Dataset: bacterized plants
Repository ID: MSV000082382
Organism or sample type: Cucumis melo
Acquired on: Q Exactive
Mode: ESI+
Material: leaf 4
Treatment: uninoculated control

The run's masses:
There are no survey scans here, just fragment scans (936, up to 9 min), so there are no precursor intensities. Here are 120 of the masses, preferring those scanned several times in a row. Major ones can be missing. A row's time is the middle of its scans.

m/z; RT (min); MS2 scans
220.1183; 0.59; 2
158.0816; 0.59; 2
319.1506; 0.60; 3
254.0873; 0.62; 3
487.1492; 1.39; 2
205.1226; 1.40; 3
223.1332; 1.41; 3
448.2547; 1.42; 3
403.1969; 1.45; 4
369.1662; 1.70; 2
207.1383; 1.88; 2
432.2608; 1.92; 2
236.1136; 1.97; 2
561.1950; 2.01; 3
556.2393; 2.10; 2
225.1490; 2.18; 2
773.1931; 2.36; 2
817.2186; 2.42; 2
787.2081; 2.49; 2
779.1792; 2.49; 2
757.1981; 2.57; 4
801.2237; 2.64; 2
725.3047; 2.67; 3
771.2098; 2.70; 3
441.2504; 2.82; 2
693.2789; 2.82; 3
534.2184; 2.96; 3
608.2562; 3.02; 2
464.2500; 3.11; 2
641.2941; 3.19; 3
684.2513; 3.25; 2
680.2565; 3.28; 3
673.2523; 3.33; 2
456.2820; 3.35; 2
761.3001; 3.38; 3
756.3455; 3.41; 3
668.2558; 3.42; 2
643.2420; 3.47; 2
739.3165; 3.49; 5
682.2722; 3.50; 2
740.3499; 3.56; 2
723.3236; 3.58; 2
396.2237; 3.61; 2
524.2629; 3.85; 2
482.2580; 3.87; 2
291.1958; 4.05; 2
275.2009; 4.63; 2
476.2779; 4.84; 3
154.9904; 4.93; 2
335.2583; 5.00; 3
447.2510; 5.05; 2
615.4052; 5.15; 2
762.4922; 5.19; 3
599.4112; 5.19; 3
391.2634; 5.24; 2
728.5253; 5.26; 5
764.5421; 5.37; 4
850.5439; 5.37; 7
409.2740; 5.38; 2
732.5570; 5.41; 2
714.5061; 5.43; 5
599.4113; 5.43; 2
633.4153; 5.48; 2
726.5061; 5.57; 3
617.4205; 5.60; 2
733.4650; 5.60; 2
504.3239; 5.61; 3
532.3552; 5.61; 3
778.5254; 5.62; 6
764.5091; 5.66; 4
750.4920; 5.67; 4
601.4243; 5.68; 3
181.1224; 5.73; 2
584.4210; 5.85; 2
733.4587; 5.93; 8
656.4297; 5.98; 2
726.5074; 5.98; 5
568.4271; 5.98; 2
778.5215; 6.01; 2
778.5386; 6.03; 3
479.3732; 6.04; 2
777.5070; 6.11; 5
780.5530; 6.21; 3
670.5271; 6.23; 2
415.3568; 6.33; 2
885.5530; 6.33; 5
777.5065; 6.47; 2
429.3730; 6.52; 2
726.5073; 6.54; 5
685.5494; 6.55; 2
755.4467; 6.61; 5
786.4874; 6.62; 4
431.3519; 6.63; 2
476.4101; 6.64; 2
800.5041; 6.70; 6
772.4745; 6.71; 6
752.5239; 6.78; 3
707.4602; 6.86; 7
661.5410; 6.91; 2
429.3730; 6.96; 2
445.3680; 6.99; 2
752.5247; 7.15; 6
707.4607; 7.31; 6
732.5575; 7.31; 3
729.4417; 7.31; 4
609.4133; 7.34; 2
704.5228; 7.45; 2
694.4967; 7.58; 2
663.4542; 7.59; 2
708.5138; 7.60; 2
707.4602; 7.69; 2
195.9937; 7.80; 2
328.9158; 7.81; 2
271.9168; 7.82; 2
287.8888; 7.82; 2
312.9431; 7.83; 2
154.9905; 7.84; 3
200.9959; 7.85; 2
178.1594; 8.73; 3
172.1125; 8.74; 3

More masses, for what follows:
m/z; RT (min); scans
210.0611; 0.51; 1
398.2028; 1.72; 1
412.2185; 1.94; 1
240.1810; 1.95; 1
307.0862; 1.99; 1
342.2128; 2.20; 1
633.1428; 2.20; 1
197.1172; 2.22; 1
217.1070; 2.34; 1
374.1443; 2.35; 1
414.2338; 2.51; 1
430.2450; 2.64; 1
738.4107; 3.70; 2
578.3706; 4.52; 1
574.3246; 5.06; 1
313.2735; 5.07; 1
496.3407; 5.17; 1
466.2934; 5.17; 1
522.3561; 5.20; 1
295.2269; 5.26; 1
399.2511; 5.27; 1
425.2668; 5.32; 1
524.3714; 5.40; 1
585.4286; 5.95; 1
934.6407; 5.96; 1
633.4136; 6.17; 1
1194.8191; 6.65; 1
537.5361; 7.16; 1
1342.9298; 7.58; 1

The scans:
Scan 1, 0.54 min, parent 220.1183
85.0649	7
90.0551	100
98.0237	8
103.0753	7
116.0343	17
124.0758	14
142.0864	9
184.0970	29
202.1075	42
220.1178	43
Level 2: pantothenic acid | C9H17NO5 | [M+H]+ | CC(C)(CO)C(O)C(=O)NCCC(=O)O. Class: Organooxygen compounds.
Peak formulas, by exact mass:
  220.1178 C9H18NO5+ (precursor)
  202.1075 C9H16NO4+ (loss of H2O)
  184.0970 C9H14NO3+ (loss of 2 H2O)
  142.0864 C7H12NO2+ (loss of C2H6O3)
  124.0758 C7H10NO+
  116.0343 C4H6NO3+ (piece *C(=O)NCCC(=O)O)
  103.0753 C5H11O2+ (piece *C(O)C(C)(C)CO)
  98.0237 C4H4NO2+
  90.0551 C3H8NO2+
  85.0649 C5H9O+

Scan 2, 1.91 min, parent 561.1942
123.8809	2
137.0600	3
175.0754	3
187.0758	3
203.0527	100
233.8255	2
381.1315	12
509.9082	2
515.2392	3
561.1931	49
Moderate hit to Tanegoside (Not validated), COc1cc(C2OCC(C(OC3OC(CO)C(O)C(O)C3O)c3ccc(O)c(OC)c3)C2CO)ccc1O; C26H34O12 as [M+Na]+. The formula is firmer than the structure. Compound class: Lignans, neolignans and related compounds / Lignan glycosides.
Peak formulas, by exact mass:
  561.1931 C26H34NaO12+ (precursor)
  381.1315 C20H22NaO6+
  203.0527 C6H12NaO6+
  187.0758 C12H11O2+
  175.0754 C11H11O2+
  137.0600 C8H9O2+

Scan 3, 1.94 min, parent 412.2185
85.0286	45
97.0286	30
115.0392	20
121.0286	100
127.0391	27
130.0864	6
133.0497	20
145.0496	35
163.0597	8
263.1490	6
Tentatively 3-Hexenylvicianoside, CCC=CCCOC1OC(COC2OCC(O)C(O)C2O)C(O)C(O)C1O or a related isomer (C17H30O10, [M+NH4]+).
Peak formulas, by exact mass:
  263.1490 C12H23O6+
  163.0597 C6H11O5+
  145.0496 C6H9O4+
  133.0497 C5H9O4+
  127.0391 C6H7O3+
  121.0286 C7H5O2+
  115.0392 C5H7O3+
  97.0286 C5H5O2+
  85.0286 C4H5O2+

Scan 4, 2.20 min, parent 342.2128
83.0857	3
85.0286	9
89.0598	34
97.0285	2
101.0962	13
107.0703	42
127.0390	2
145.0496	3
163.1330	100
[M+NH4]+ of C14H28O8; probably CCCCOCCOCCOC1OC(CO)C(O)C(O)C1O or a near isomer. Class: Organooxygen compounds.
Peak formulas, by exact mass:
  163.1330 C8H19O3+
  107.0703 C4H11O3+
  101.0962 C6H13O+
  89.0598 C4H9O2+
  85.0286 C4H5O2+

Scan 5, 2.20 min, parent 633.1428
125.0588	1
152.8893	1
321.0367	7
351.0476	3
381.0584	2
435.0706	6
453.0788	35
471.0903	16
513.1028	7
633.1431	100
Tentatively Lutonarin, O=c1cc(-c2ccc(O)c(O)c2)oc2cc(OC3OC(CO)C(O)C(O)C3O)c(C3OC(CO)C(O)C(O)C3O)c(O)c12 or a related isomer (C27H30O16, [M+Na]+). Class: Flavonoids.
Chance of each structure for C27H30O16 [M+Na]+:
  Lutonarin, O=c1cc(-c2ccc(O)c(O)c2)oc2cc(OC3OC(CO)C(O)C(O)C3O)c(C3OC(CO)C(O)C(O)C3O)c(O)c12 (0.20)
  Meloside L, O=c1cc(-c2ccc(O)c(O)c2)oc2cc(O)c(C3OC(CO)C(O)C(O)C3OC3OC(CO)C(O)C(O)C3O)c(O)c12 (0.06)
  2''-O-Galactopyranosylorientin, O=c1cc(-c2ccc(O)c(O)c2)oc2c(C3OC(CO)C(O)C(O)C3OC3OC(CO)C(O)C(O)C3O)c(O)cc(O)c12 (0.04)
  not listed (0.70)
Peak formulas, by exact mass:
  633.1431 C27H30NaO16+ (precursor)
  471.0903 C21H20NaO11+
  453.0788 C21H18NaO10+
  435.0706 C21H16NaO9+
  381.0584 C18H14NaO8+
  351.0476 C17H12NaO7+
  321.0367 C16H10NaO6+

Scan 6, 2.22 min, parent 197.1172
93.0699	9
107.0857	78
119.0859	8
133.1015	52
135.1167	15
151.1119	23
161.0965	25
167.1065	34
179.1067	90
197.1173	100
Level 2: Loliolide | C11H16O3 | [M+H]+ | CC1(C)CC(O)CC2(C)OC(=O)C=C12 A positional isomer or stereoisomer could give the same spectrum.
Peak formulas, by exact mass:
  197.1173 C11H17O3+ (precursor)
  179.1067 C11H15O2+ (loss of H2O)
  161.0965 C11H13O+ (loss of 2 H2O)
  151.1119 C10H15O+ (loss of CH2O2)
  135.1167 C10H15+ (loss of CH2O3)
  133.1015 C10H13+ (loss of CH2O2 + H2O)
  119.0859 C9H11+ (loss of C2H6O3)
  107.0857 C8H11+ (loss of C3H6O3)
  93.0699 C7H9+

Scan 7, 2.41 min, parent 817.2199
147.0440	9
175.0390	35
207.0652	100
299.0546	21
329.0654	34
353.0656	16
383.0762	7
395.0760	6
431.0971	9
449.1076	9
Tentatively 7-O-(6-sinapoylglucosyl)isoorientin, COc1cc(C=CC(=O)OCC2OC(Oc3cc4oc(-c5ccc(O)c(O)c5)cc(=O)c4c(O)c3C3OC(CO)C(O)C(O)C3O)C(O)C(O)C2O)cc(OC)c1O or a related isomer (C38H40O20, [M+H]+). Class: Flavonoids.
Chance of each structure for C38H40O20 [M+H]+:
  7-O-(6-sinapoylglucosyl)isoorientin, COc1cc(C=CC(=O)OCC2OC(Oc3cc4oc(-c5ccc(O)c(O)c5)cc(=O)c4c(O)c3C3OC(CO)C(O)C(O)C3O)C(O)C(O)C2O)cc(OC)c1O (0.27)
  not listed (0.73)
Peak formulas, by exact mass:
  449.1076 C21H21O11+
  431.0971 C21H19O10+
  395.0760 C21H15O8+
  383.0762 C20H15O8+
  353.0656 C19H13O7+
  329.0654 C17H13O7+
  299.0546 C16H11O6+
  207.0652 C11H11O4+
  175.0390 C10H7O3+
  147.0440 C9H7O2+

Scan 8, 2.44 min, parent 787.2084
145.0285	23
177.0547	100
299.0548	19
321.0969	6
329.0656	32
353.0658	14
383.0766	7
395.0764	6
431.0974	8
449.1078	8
[M+H]+ of C37H38O19: COc1cc(C=CC(=O)OCC2OC(OC3C(c4c(O)cc5oc(-c6ccc(O)c(O)c6)cc(=O)c5c4O)OC(CO)C(O)C3O)C(O)C(O)C2O)ccc1O, or an isomer much like it. Class: Flavonoids.
Chance of each structure for C37H38O19 [M+H]+:
  COc1cc(C=CC(=O)OCC2OC(OC3C(c4c(O)cc5oc(-c6ccc(O)c(O)c6)cc(=O)c5c4O)OC(CO)C(O)C3O)C(O)C(O)C2O)ccc1O (0.19)
  7-O-(6-feruoylglucosyl)isoorientin, COc1cc(C=CC(=O)OCC2OC(Oc3cc4oc(-c5ccc(O)c(O)c5)cc(=O)c4c(O)c3C3OC(CO)C(O)C(O)C3O)C(O)C(O)C2O)ccc1O (0.08)
  not listed (0.73)
Peak formulas, by exact mass:
  449.1078 C21H21O11+
  431.0974 C21H19O10+
  395.0764 C21H15O8+
  383.0766 C20H15O8+
  353.0658 C19H13O7+
  329.0656 C17H13O7+
  321.0969 C16H17O7+
  299.0548 C16H11O6+
  177.0547 C10H9O3+
  145.0285 C9H5O2+

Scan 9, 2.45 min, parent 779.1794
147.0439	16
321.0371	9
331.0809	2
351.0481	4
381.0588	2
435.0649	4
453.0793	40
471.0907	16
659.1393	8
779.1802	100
[M+Na]+ of C36H36O18: Isoorientin 2''-[p-coumaroyl-(->6)-glucoside], O=C(C=Cc1ccc(O)cc1)OCC1OC(OC2C(c3c(O)cc4oc(-c5ccc(O)c(O)c5)cc(=O)c4c3O)OC(CO)C(O)C2O)C(O)C(O)C1O, or an isomer much like it.
Chance of each structure for C36H36O18 [M+Na]+:
  Isoorientin 2''-[p-coumaroyl-(->6)-glucoside], O=C(C=Cc1ccc(O)cc1)OCC1OC(OC2C(c3c(O)cc4oc(-c5ccc(O)c(O)c5)cc(=O)c4c3O)OC(CO)C(O)C2O)C(O)C(O)C1O (0.25)
  not listed (0.75)
Peak formulas, by exact mass:
  779.1802 C36H36NaO18+ (precursor)
  453.0793 C21H18NaO10+
  381.0588 C18H14NaO8+
  351.0481 C17H12NaO7+
  331.0809 C17H15O7+
  321.0371 C16H10NaO6+
  147.0439 C9H7O2+

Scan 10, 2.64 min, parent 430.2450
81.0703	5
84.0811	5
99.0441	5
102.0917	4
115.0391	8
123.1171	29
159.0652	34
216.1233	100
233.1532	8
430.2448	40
Likely COC(=O)CCC(=O)OCCN1C(C)(C)CC(OC(=O)CCC(=O)OC)CC1(C)C (C21H35NO8, [M+H]+). Class: Carboxylic acids and derivatives.
Chance of each structure for C21H35NO8 [M+H]+:
  COC(=O)CCC(=O)OCCN1C(C)(C)CC(OC(=O)CCC(=O)OC)CC1(C)C (0.77)
  not listed (0.23)
Peak formulas, by exact mass:
  430.2448 C21H36NO8+ (precursor)
  233.1532 C15H21O2+
  216.1233 C10H18NO4+
  159.0652 C7H11O4+ (piece *CCOC(=O)CCC(=O)OC)
  123.1171 C9H15+
  115.0391 C5H7O3+ (piece *C(=O)CCC(=O)OC)
  99.0441 C5H7O2+
  84.0811 C5H10N+ tetrahydropyridinium (piperidine type)
  81.0703 C6H9+

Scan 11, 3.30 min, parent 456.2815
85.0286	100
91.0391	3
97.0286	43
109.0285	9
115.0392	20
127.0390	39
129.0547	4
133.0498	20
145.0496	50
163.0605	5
Tentatively CCCCCCCCOC1OC(COC2OC(C)C(O)C(O)C2O)C(O)C(O)C1O or a related isomer (C20H38O10, [M+NH4]+).
Peak formulas, by exact mass:
  163.0605 C6H11O5+
  145.0496 C6H9O4+
  133.0498 C5H9O4+
  127.0390 C6H7O3+
  115.0392 C5H7O3+
  109.0285 C6H5O2+
  97.0286 C5H5O2+
  85.0286 C4H5O2+

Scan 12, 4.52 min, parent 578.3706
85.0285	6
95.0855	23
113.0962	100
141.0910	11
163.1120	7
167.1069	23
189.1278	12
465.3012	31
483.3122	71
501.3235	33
Level 3: C32H48O8 | [M+NH4]+ | Dihydrocucurbitacin b or isomer | CC(=O)OC(C)(C)CCC(=O)C(C)(O)C1C(O)CC2(C)C3CC=C4C(CC(O)C(=O)C4(C)C)C3(C)C(=O)CC12C. Belongs to Lipids and lipid-like molecules > Steroids and steroid derivatives.
Peak formulas, by exact mass:
  501.3235 C30H45O6+ (loss of C2H7NO2)
  483.3122 C30H43O5+
  465.3012 C30H41O4+
  189.1278 C13H17O+
  167.1069 C10H15O2+
  141.0910 C8H13O2+
  113.0962 C7H13O+

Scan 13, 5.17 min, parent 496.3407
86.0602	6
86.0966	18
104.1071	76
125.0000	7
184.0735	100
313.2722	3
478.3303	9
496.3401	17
[M+H]+ of LPC 16:0, C24H50NO7P (rule-based lipid annotation). Branching and the place of the chain on the backbone are not determined.
Peak formulas, by exact mass:
  496.3401 C24H51NO7P+ (precursor)
  478.3303 C24H49NO6P+ (loss of H2O)
  184.0735 C5H15NO4P+
  125.0000 C2H6O4P+
  104.1071 C5H14NO+
  86.0966 C5H12N+
  86.0602 C4H8NO+

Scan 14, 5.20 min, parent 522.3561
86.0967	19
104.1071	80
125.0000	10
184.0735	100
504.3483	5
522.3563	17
Lipid: LPC 18:1 (C26H52NO7P, [M+H]+). Double-bond position and branching are not determined.
Peak formulas, by exact mass:
  522.3563 C26H53NO7P+ (precursor)
  184.0735 C5H15NO4P+
  125.0000 C2H6O4P+
  104.1071 C5H14NO+
  86.0967 C5H12N+

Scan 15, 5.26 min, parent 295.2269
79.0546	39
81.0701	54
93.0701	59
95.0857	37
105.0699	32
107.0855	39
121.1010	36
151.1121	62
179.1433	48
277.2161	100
A weak lead: FA 18:3;O, C18H30O3, [M+H]+.
Peak formulas, by exact mass:
  277.2161 C18H29O2+ (loss of H2O)
  179.1433 C12H19O+
  151.1121 C10H15O+
  121.1010 C9H13+
  107.0855 C8H11+
  105.0699 C8H9+
  95.0857 C7H11+
  93.0701 C7H9+
  81.0701 C6H9+
  79.0546 C6H7+

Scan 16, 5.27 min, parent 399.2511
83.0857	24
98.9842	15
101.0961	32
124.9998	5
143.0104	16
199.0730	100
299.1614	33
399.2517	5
C18H39O7P, seen as [M+H]+. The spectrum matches Tri(butoxyethyl)phosphate, CCCCOCCOP(=O)(OCCOCCCC)OCCOCCCC (MSI level 2).
Peak formulas, by exact mass:
  399.2517 C18H40O7P+ (precursor)
  299.1614 C12H28O6P+ (piece *OP(=O)(OCCOCCCC)OCCOCCCC)
  199.0730 C6H16O5P+
  143.0104 C2H8O5P+
  124.9998 C2H6O4P+
  101.0961 C6H13O+ (piece *CCOCCCC)
  98.9842 H4O4P+
  83.0857 C6H11+

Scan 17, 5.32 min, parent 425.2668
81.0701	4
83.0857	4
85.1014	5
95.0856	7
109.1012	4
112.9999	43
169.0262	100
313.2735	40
Tentatively CCCCCCCCCCCCCCCC(=O)OCC(O)COP(=O)(O)OC or a related isomer (C20H41O7P, [M+H]+). Class: Glycerophospholipids.
Peak formulas, by exact mass:
  313.2735 C19H37O3+
  169.0262 C4H10O5P+
  112.9999 CH6O4P+
  95.0856 C7H11+
  85.1014 C6H13+

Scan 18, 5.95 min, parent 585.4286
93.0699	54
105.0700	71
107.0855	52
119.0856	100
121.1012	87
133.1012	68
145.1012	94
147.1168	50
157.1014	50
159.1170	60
Tentative: Antheraxanthin (C40H56O3, [M+H]+), CC(C=CC12OC1(C)CC(O)CC2(C)C)=CC=CC(C)=CC=CC=C(C)C=CC=C(C)C=CC1=C(C)CC(O)CC1(C)C, or a close isomer.
Peak formulas, by exact mass:
  159.1170 C12H15+
  157.1014 C12H13+
  147.1168 C11H15+
  145.1012 C11H13+
  133.1012 C10H13+
  121.1012 C9H13+
  119.0856 C9H11+
  107.0855 C8H11+
  105.0700 C8H9+
  93.0699 C7H9+

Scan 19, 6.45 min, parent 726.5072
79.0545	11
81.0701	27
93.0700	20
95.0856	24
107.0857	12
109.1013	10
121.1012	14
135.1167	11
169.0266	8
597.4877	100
Tentatively CCC=CCC=CCC=CCCCCCCCC(=O)OC(COC(=O)CCCCCCCC=CCC=CCCCCC)COP(=O)(O)OC or a related isomer (C40H69O8P, [M+NH4]+). Class: Glycerophospholipids.
Peak formulas, by exact mass:
  169.0266 C4H10O5P+
  135.1167 C10H15+
  121.1012 C9H13+
  109.1013 C8H13+
  107.0857 C8H11+
  95.0856 C7H11+
  93.0700 C7H9+
  81.0701 C6H9+
  79.0545 C6H7+

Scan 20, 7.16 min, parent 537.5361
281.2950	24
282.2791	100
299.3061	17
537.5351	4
[M+H]+ of C34H68N2O2; probably N-[2-(hexadecanoylamino)ethyl]hexadecanamide, CCCCCCCCCCCCCCCC(=O)NCCNC(=O)CCCCCCCCCCCCCCC or a near isomer. Class: Fatty Acyls.
Peak formulas, by exact mass:
  537.5351 C34H69N2O2+ (precursor)
  299.3061 C18H39N2O+
  282.2791 C18H36NO+
  281.2950 C18H37N2+

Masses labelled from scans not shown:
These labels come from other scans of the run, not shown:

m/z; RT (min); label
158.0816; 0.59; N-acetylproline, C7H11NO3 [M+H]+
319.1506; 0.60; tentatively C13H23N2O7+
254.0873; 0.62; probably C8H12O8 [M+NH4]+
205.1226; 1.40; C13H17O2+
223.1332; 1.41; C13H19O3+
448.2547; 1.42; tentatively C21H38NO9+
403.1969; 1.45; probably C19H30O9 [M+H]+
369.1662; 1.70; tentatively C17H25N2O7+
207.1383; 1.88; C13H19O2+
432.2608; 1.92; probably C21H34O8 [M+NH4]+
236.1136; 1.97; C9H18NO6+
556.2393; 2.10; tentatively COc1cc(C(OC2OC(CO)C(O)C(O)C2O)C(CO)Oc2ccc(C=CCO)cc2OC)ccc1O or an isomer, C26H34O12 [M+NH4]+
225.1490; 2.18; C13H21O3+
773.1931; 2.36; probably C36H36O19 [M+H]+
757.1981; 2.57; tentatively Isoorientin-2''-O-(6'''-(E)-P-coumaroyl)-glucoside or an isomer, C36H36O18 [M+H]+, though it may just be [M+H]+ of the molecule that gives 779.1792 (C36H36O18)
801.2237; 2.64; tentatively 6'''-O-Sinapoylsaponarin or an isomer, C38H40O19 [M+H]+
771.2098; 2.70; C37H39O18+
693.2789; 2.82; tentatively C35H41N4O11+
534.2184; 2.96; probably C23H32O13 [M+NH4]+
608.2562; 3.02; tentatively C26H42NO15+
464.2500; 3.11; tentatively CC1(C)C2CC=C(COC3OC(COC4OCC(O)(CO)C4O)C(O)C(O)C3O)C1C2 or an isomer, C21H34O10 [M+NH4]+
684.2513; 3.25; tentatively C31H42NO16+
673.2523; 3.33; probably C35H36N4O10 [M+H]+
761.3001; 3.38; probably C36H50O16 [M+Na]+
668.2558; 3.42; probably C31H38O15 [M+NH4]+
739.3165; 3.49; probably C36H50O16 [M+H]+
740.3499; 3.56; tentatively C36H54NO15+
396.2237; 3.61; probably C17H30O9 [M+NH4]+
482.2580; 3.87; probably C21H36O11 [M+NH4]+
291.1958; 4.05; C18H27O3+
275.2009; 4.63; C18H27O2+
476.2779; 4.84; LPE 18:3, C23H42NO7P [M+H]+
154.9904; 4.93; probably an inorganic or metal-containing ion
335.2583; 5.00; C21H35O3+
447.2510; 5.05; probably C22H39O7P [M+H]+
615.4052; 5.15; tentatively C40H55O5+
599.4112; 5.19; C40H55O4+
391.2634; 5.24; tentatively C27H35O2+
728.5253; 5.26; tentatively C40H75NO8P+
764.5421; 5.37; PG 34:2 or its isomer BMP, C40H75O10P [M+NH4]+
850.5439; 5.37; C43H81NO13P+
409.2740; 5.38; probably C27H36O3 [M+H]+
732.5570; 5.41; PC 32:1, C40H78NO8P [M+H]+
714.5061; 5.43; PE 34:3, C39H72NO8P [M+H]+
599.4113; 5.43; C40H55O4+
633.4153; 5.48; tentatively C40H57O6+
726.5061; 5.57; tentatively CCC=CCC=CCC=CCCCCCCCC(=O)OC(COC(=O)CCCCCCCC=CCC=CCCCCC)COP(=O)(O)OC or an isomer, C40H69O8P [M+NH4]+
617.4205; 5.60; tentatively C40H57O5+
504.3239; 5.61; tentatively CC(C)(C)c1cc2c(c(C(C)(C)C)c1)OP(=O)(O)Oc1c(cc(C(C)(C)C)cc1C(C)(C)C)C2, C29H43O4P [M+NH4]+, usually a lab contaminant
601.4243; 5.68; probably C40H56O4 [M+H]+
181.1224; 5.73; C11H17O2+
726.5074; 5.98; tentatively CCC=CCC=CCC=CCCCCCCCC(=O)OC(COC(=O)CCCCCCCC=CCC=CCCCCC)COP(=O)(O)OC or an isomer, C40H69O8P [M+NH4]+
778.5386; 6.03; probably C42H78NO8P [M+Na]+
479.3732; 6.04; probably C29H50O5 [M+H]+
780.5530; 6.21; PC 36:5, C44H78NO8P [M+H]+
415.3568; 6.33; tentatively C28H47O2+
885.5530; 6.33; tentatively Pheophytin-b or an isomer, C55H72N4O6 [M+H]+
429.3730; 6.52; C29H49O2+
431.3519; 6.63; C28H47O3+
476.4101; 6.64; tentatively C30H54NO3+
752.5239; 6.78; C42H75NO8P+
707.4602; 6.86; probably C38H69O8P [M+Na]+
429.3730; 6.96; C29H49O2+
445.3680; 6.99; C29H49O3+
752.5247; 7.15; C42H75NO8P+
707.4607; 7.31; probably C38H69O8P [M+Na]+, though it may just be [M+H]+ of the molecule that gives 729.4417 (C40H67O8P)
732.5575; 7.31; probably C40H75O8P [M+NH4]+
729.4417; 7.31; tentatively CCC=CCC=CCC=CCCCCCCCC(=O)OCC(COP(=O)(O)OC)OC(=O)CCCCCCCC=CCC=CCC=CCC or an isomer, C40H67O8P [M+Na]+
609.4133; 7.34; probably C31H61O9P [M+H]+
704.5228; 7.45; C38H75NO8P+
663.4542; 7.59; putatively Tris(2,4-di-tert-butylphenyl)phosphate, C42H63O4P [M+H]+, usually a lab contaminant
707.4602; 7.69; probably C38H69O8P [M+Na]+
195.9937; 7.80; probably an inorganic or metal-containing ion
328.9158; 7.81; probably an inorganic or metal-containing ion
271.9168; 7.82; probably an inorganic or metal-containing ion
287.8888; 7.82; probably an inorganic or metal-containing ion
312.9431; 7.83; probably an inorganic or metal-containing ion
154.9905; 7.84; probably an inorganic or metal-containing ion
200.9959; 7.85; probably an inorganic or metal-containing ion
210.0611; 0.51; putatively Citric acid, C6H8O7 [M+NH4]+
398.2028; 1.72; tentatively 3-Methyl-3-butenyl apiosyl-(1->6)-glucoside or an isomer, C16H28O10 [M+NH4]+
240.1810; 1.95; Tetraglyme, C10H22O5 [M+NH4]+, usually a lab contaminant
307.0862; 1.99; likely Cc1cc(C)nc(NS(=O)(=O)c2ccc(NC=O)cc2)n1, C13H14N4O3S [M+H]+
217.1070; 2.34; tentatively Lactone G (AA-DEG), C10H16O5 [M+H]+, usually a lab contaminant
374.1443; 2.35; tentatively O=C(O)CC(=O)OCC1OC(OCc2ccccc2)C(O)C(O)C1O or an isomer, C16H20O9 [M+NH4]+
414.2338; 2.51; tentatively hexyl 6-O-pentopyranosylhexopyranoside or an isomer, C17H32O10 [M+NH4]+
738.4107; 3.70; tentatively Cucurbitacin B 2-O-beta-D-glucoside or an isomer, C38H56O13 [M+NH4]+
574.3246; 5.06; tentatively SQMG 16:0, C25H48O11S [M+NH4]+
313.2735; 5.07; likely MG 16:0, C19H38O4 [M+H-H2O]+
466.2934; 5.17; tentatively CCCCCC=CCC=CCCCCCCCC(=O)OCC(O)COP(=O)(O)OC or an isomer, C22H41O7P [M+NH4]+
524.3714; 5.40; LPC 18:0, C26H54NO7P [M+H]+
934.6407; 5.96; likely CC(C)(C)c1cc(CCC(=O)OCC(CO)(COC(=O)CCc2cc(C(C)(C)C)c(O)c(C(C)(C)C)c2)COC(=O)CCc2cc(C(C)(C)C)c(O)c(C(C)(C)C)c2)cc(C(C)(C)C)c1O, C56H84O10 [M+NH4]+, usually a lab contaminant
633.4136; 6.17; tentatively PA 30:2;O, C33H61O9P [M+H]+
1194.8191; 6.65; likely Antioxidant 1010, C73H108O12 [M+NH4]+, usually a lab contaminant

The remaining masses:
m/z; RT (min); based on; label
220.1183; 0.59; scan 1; putatively pantothenic acid, C9H17NO5 [M+H]+
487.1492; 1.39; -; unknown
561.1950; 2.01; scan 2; tentatively Tanegoside (Not validated) or an isomer, C26H34O12 [M+Na]+
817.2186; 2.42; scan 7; tentatively 7-O-(6-sinapoylglucosyl)isoorientin or an isomer, C38H40O20 [M+H]+
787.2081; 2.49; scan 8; COc1cc(C=CC(=O)OCC2OC(OC3C(c4c(O)cc5oc(-c6ccc(O)c(O)c6)cc(=O)c5c4O)OC(CO)C(O)C3O)C(O)C(O)C2O)ccc1O or an isomer, C37H38O19 [M+H]+
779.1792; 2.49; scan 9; Isoorientin 2''-[p-coumaroyl-(->6)-glucoside] or an isomer, C36H36O18 [M+Na]+
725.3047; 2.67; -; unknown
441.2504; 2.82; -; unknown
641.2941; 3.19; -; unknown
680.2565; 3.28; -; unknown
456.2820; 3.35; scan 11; tentatively CCCCCCCCOC1OC(COC2OC(C)C(O)C(O)C2O)C(O)C(O)C1O or an isomer, C20H38O10 [M+NH4]+
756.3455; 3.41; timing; probably [M+NH4]+ of the molecule that gives 739.3165 (C36H50O16)
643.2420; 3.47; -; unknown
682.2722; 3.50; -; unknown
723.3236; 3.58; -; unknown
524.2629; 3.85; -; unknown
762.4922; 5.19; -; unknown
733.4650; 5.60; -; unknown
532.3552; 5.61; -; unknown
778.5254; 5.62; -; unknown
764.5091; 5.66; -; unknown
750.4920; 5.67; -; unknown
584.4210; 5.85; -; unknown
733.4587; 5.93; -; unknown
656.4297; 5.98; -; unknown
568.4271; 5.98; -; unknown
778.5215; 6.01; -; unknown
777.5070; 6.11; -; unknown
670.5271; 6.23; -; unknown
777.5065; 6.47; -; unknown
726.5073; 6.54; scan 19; tentatively CCC=CCC=CCC=CCCCCCCCC(=O)OC(COC(=O)CCCCCCCC=CCC=CCCCCC)COP(=O)(O)OC or an isomer, C40H69O8P [M+NH4]+
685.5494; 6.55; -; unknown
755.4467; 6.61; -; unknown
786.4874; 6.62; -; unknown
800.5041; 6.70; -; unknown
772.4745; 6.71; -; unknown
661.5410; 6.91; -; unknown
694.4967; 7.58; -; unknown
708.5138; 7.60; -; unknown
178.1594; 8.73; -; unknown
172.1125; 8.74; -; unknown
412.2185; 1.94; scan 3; tentatively 3-Hexenylvicianoside or an isomer, C17H30O10 [M+NH4]+
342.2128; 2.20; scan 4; likely CCCCOCCOCCOC1OC(CO)C(O)C(O)C1O or an isomer, C14H28O8 [M+NH4]+, usually a lab contaminant
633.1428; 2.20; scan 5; tentatively Lutonarin or an isomer, C27H30O16 [M+Na]+
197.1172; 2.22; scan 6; putatively Loliolide, C11H16O3 [M+H]+
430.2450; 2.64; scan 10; likely COC(=O)CCC(=O)OCCN1C(C)(C)CC(OC(=O)CCC(=O)OC)CC1(C)C, C21H35NO8 [M+H]+, usually a lab contaminant
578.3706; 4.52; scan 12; tentatively Dihydrocucurbitacin b or an isomer, C32H48O8 [M+NH4]+
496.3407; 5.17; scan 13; LPC 16:0, C24H50NO7P [M+H]+
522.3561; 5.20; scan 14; LPC 18:1, C26H52NO7P [M+H]+
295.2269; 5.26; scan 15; tentatively FA 18:3;O, C18H30O3 [M+H]+
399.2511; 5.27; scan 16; putatively Tri(butoxyethyl)phosphate, C18H39O7P [M+H]+, usually a lab contaminant
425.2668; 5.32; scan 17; tentatively CCCCCCCCCCCCCCCC(=O)OCC(O)COP(=O)(O)OC or an isomer, C20H41O7P [M+H]+
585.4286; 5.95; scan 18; tentatively Antheraxanthin or an isomer, C40H56O3 [M+H]+
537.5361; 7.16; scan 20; likely N-[2-(hexadecanoylamino)ethyl]hexadecanamide or an isomer, C34H68N2O2 [M+H]+, usually a lab contaminant
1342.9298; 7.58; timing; probably [2M+NH4]+ of the molecule that gives 663.4542 (putatively Tris(2,4-di-tert-butylphenyl)phosphate), usually a lab contaminant

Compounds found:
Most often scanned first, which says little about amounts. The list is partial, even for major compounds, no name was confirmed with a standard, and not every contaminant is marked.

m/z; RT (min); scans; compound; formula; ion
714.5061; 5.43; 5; PE 34:3; C39H72NO8P; [M+H]+
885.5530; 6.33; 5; tentatively Pheophytin-b or an isomer; C55H72N4O6; [M+H]+
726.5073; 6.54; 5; tentatively CCC=CCC=CCC=CCCCCCCCC(=O)OC(COC(=O)CCCCCCCC=CCC=CCCCCC)COP(=O)(O)OC or an isomer; C40H69O8P; [M+NH4]+
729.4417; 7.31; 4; tentatively CCC=CCC=CCC=CCCCCCCCC(=O)OCC(COP(=O)(O)OC)OC(=O)CCCCCCCC=CCC=CCC=CCC or an isomer; C40H67O8P; [M+Na]+
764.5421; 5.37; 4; PG 34:2 or its isomer BMP; C40H75O10P; [M+NH4]+
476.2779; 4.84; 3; LPE 18:3; C23H42NO7P; [M+H]+
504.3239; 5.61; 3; tentatively CC(C)(C)c1cc2c(c(C(C)(C)C)c1)OP(=O)(O)Oc1c(cc(C(C)(C)C)cc1C(C)(C)C)C2, usually a lab contaminant; C29H43O4P; [M+NH4]+
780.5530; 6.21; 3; PC 36:5; C44H78NO8P; [M+H]+
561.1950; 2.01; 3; tentatively Tanegoside (Not validated) or an isomer; C26H34O12; [M+Na]+
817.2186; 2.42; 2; tentatively 7-O-(6-sinapoylglucosyl)isoorientin or an isomer; C38H40O20; [M+H]+
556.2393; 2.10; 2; tentatively COc1cc(C(OC2OC(CO)C(O)C(O)C2O)C(CO)Oc2ccc(C=CCO)cc2OC)ccc1O or an isomer; C26H34O12; [M+NH4]+
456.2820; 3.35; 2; tentatively CCCCCCCCOC1OC(COC2OC(C)C(O)C(O)C2O)C(O)C(O)C1O or an isomer; C20H38O10; [M+NH4]+
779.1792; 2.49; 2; Isoorientin 2''-[p-coumaroyl-(->6)-glucoside] or an isomer; C36H36O18; [M+Na]+
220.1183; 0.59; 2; putatively pantothenic acid; C9H17NO5; [M+H]+
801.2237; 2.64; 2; tentatively 6'''-O-Sinapoylsaponarin or an isomer; C38H40O19; [M+H]+
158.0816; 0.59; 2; N-acetylproline; C7H11NO3; [M+H]+
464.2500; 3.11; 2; tentatively CC1(C)C2CC=C(COC3OC(COC4OCC(O)(CO)C4O)C(O)C(O)C3O)C1C2 or an isomer; C21H34O10; [M+NH4]+
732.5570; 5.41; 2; PC 32:1; C40H78NO8P; [M+H]+
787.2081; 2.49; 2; COc1cc(C=CC(=O)OCC2OC(OC3C(c4c(O)cc5oc(-c6ccc(O)c(O)c6)cc(=O)c5c4O)OC(CO)C(O)C3O)C(O)C(O)C2O)ccc1O or an isomer; C37H38O19; [M+H]+
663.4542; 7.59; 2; putatively Tris(2,4-di-tert-butylphenyl)phosphate, usually a lab contaminant; C42H63O4P; [M+H]+
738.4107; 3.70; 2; tentatively Cucurbitacin B 2-O-beta-D-glucoside or an isomer; C38H56O13; [M+NH4]+
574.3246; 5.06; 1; tentatively SQMG 16:0; C25H48O11S; [M+NH4]+
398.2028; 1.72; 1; tentatively 3-Methyl-3-butenyl apiosyl-(1->6)-glucoside or an isomer; C16H28O10; [M+NH4]+
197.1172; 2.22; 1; putatively Loliolide; C11H16O3; [M+H]+
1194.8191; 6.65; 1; likely Antioxidant 1010, usually a lab contaminant; C73H108O12; [M+NH4]+
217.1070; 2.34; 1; tentatively Lactone G (AA-DEG), usually a lab contaminant; C10H16O5; [M+H]+
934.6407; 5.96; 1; likely CC(C)(C)c1cc(CCC(=O)OCC(CO)(COC(=O)CCc2cc(C(C)(C)C)c(O)c(C(C)(C)C)c2)COC(=O)CCc2cc(C(C)(C)C)c(O)c(C(C)(C)C)c2)cc(C(C)(C)C)c1O, usually a lab contaminant; C56H84O10; [M+NH4]+
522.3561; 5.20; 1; LPC 18:1; C26H52NO7P; [M+H]+
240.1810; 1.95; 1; Tetraglyme, usually a lab contaminant; C10H22O5; [M+NH4]+
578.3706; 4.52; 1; tentatively Dihydrocucurbitacin b or an isomer; C32H48O8; [M+NH4]+
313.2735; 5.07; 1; likely MG 16:0; C19H38O4; [M+H-H2O]+
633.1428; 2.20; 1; tentatively Lutonarin or an isomer; C27H30O16; [M+Na]+
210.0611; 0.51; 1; putatively Citric acid; C6H8O7; [M+NH4]+
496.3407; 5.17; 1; LPC 16:0; C24H50NO7P; [M+H]+
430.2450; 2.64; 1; likely COC(=O)CCC(=O)OCCN1C(C)(C)CC(OC(=O)CCC(=O)OC)CC1(C)C, usually a lab contaminant; C21H35NO8; [M+H]+
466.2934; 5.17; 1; tentatively CCCCCC=CCC=CCCCCCCCC(=O)OCC(O)COP(=O)(O)OC or an isomer; C22H41O7P; [M+NH4]+
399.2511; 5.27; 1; putatively Tri(butoxyethyl)phosphate, usually a lab contaminant; C18H39O7P; [M+H]+
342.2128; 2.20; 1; likely CCCCOCCOCCOC1OC(CO)C(O)C(O)C1O or an isomer, usually a lab contaminant; C14H28O8; [M+NH4]+
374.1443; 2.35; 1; tentatively O=C(O)CC(=O)OCC1OC(OCc2ccccc2)C(O)C(O)C1O or an isomer; C16H20O9; [M+NH4]+
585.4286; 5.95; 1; tentatively Antheraxanthin or an isomer; C40H56O3; [M+H]+
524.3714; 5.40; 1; LPC 18:0; C26H54NO7P; [M+H]+
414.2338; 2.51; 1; tentatively hexyl 6-O-pentopyranosylhexopyranoside or an isomer; C17H32O10; [M+NH4]+
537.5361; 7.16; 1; likely N-[2-(hexadecanoylamino)ethyl]hexadecanamide or an isomer, usually a lab contaminant; C34H68N2O2; [M+H]+
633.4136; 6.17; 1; tentatively PA 30:2;O; C33H61O9P; [M+H]+
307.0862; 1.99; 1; likely Cc1cc(C)nc(NS(=O)(=O)c2ccc(NC=O)cc2)n1; C13H14N4O3S; [M+H]+
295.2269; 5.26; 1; tentatively FA 18:3;O; C18H30O3; [M+H]+
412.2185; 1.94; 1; tentatively 3-Hexenylvicianoside or an isomer; C17H30O10; [M+NH4]+
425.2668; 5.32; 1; tentatively CCCCCCCCCCCCCCCC(=O)OCC(O)COP(=O)(O)OC or an isomer; C20H41O7P; [M+H]+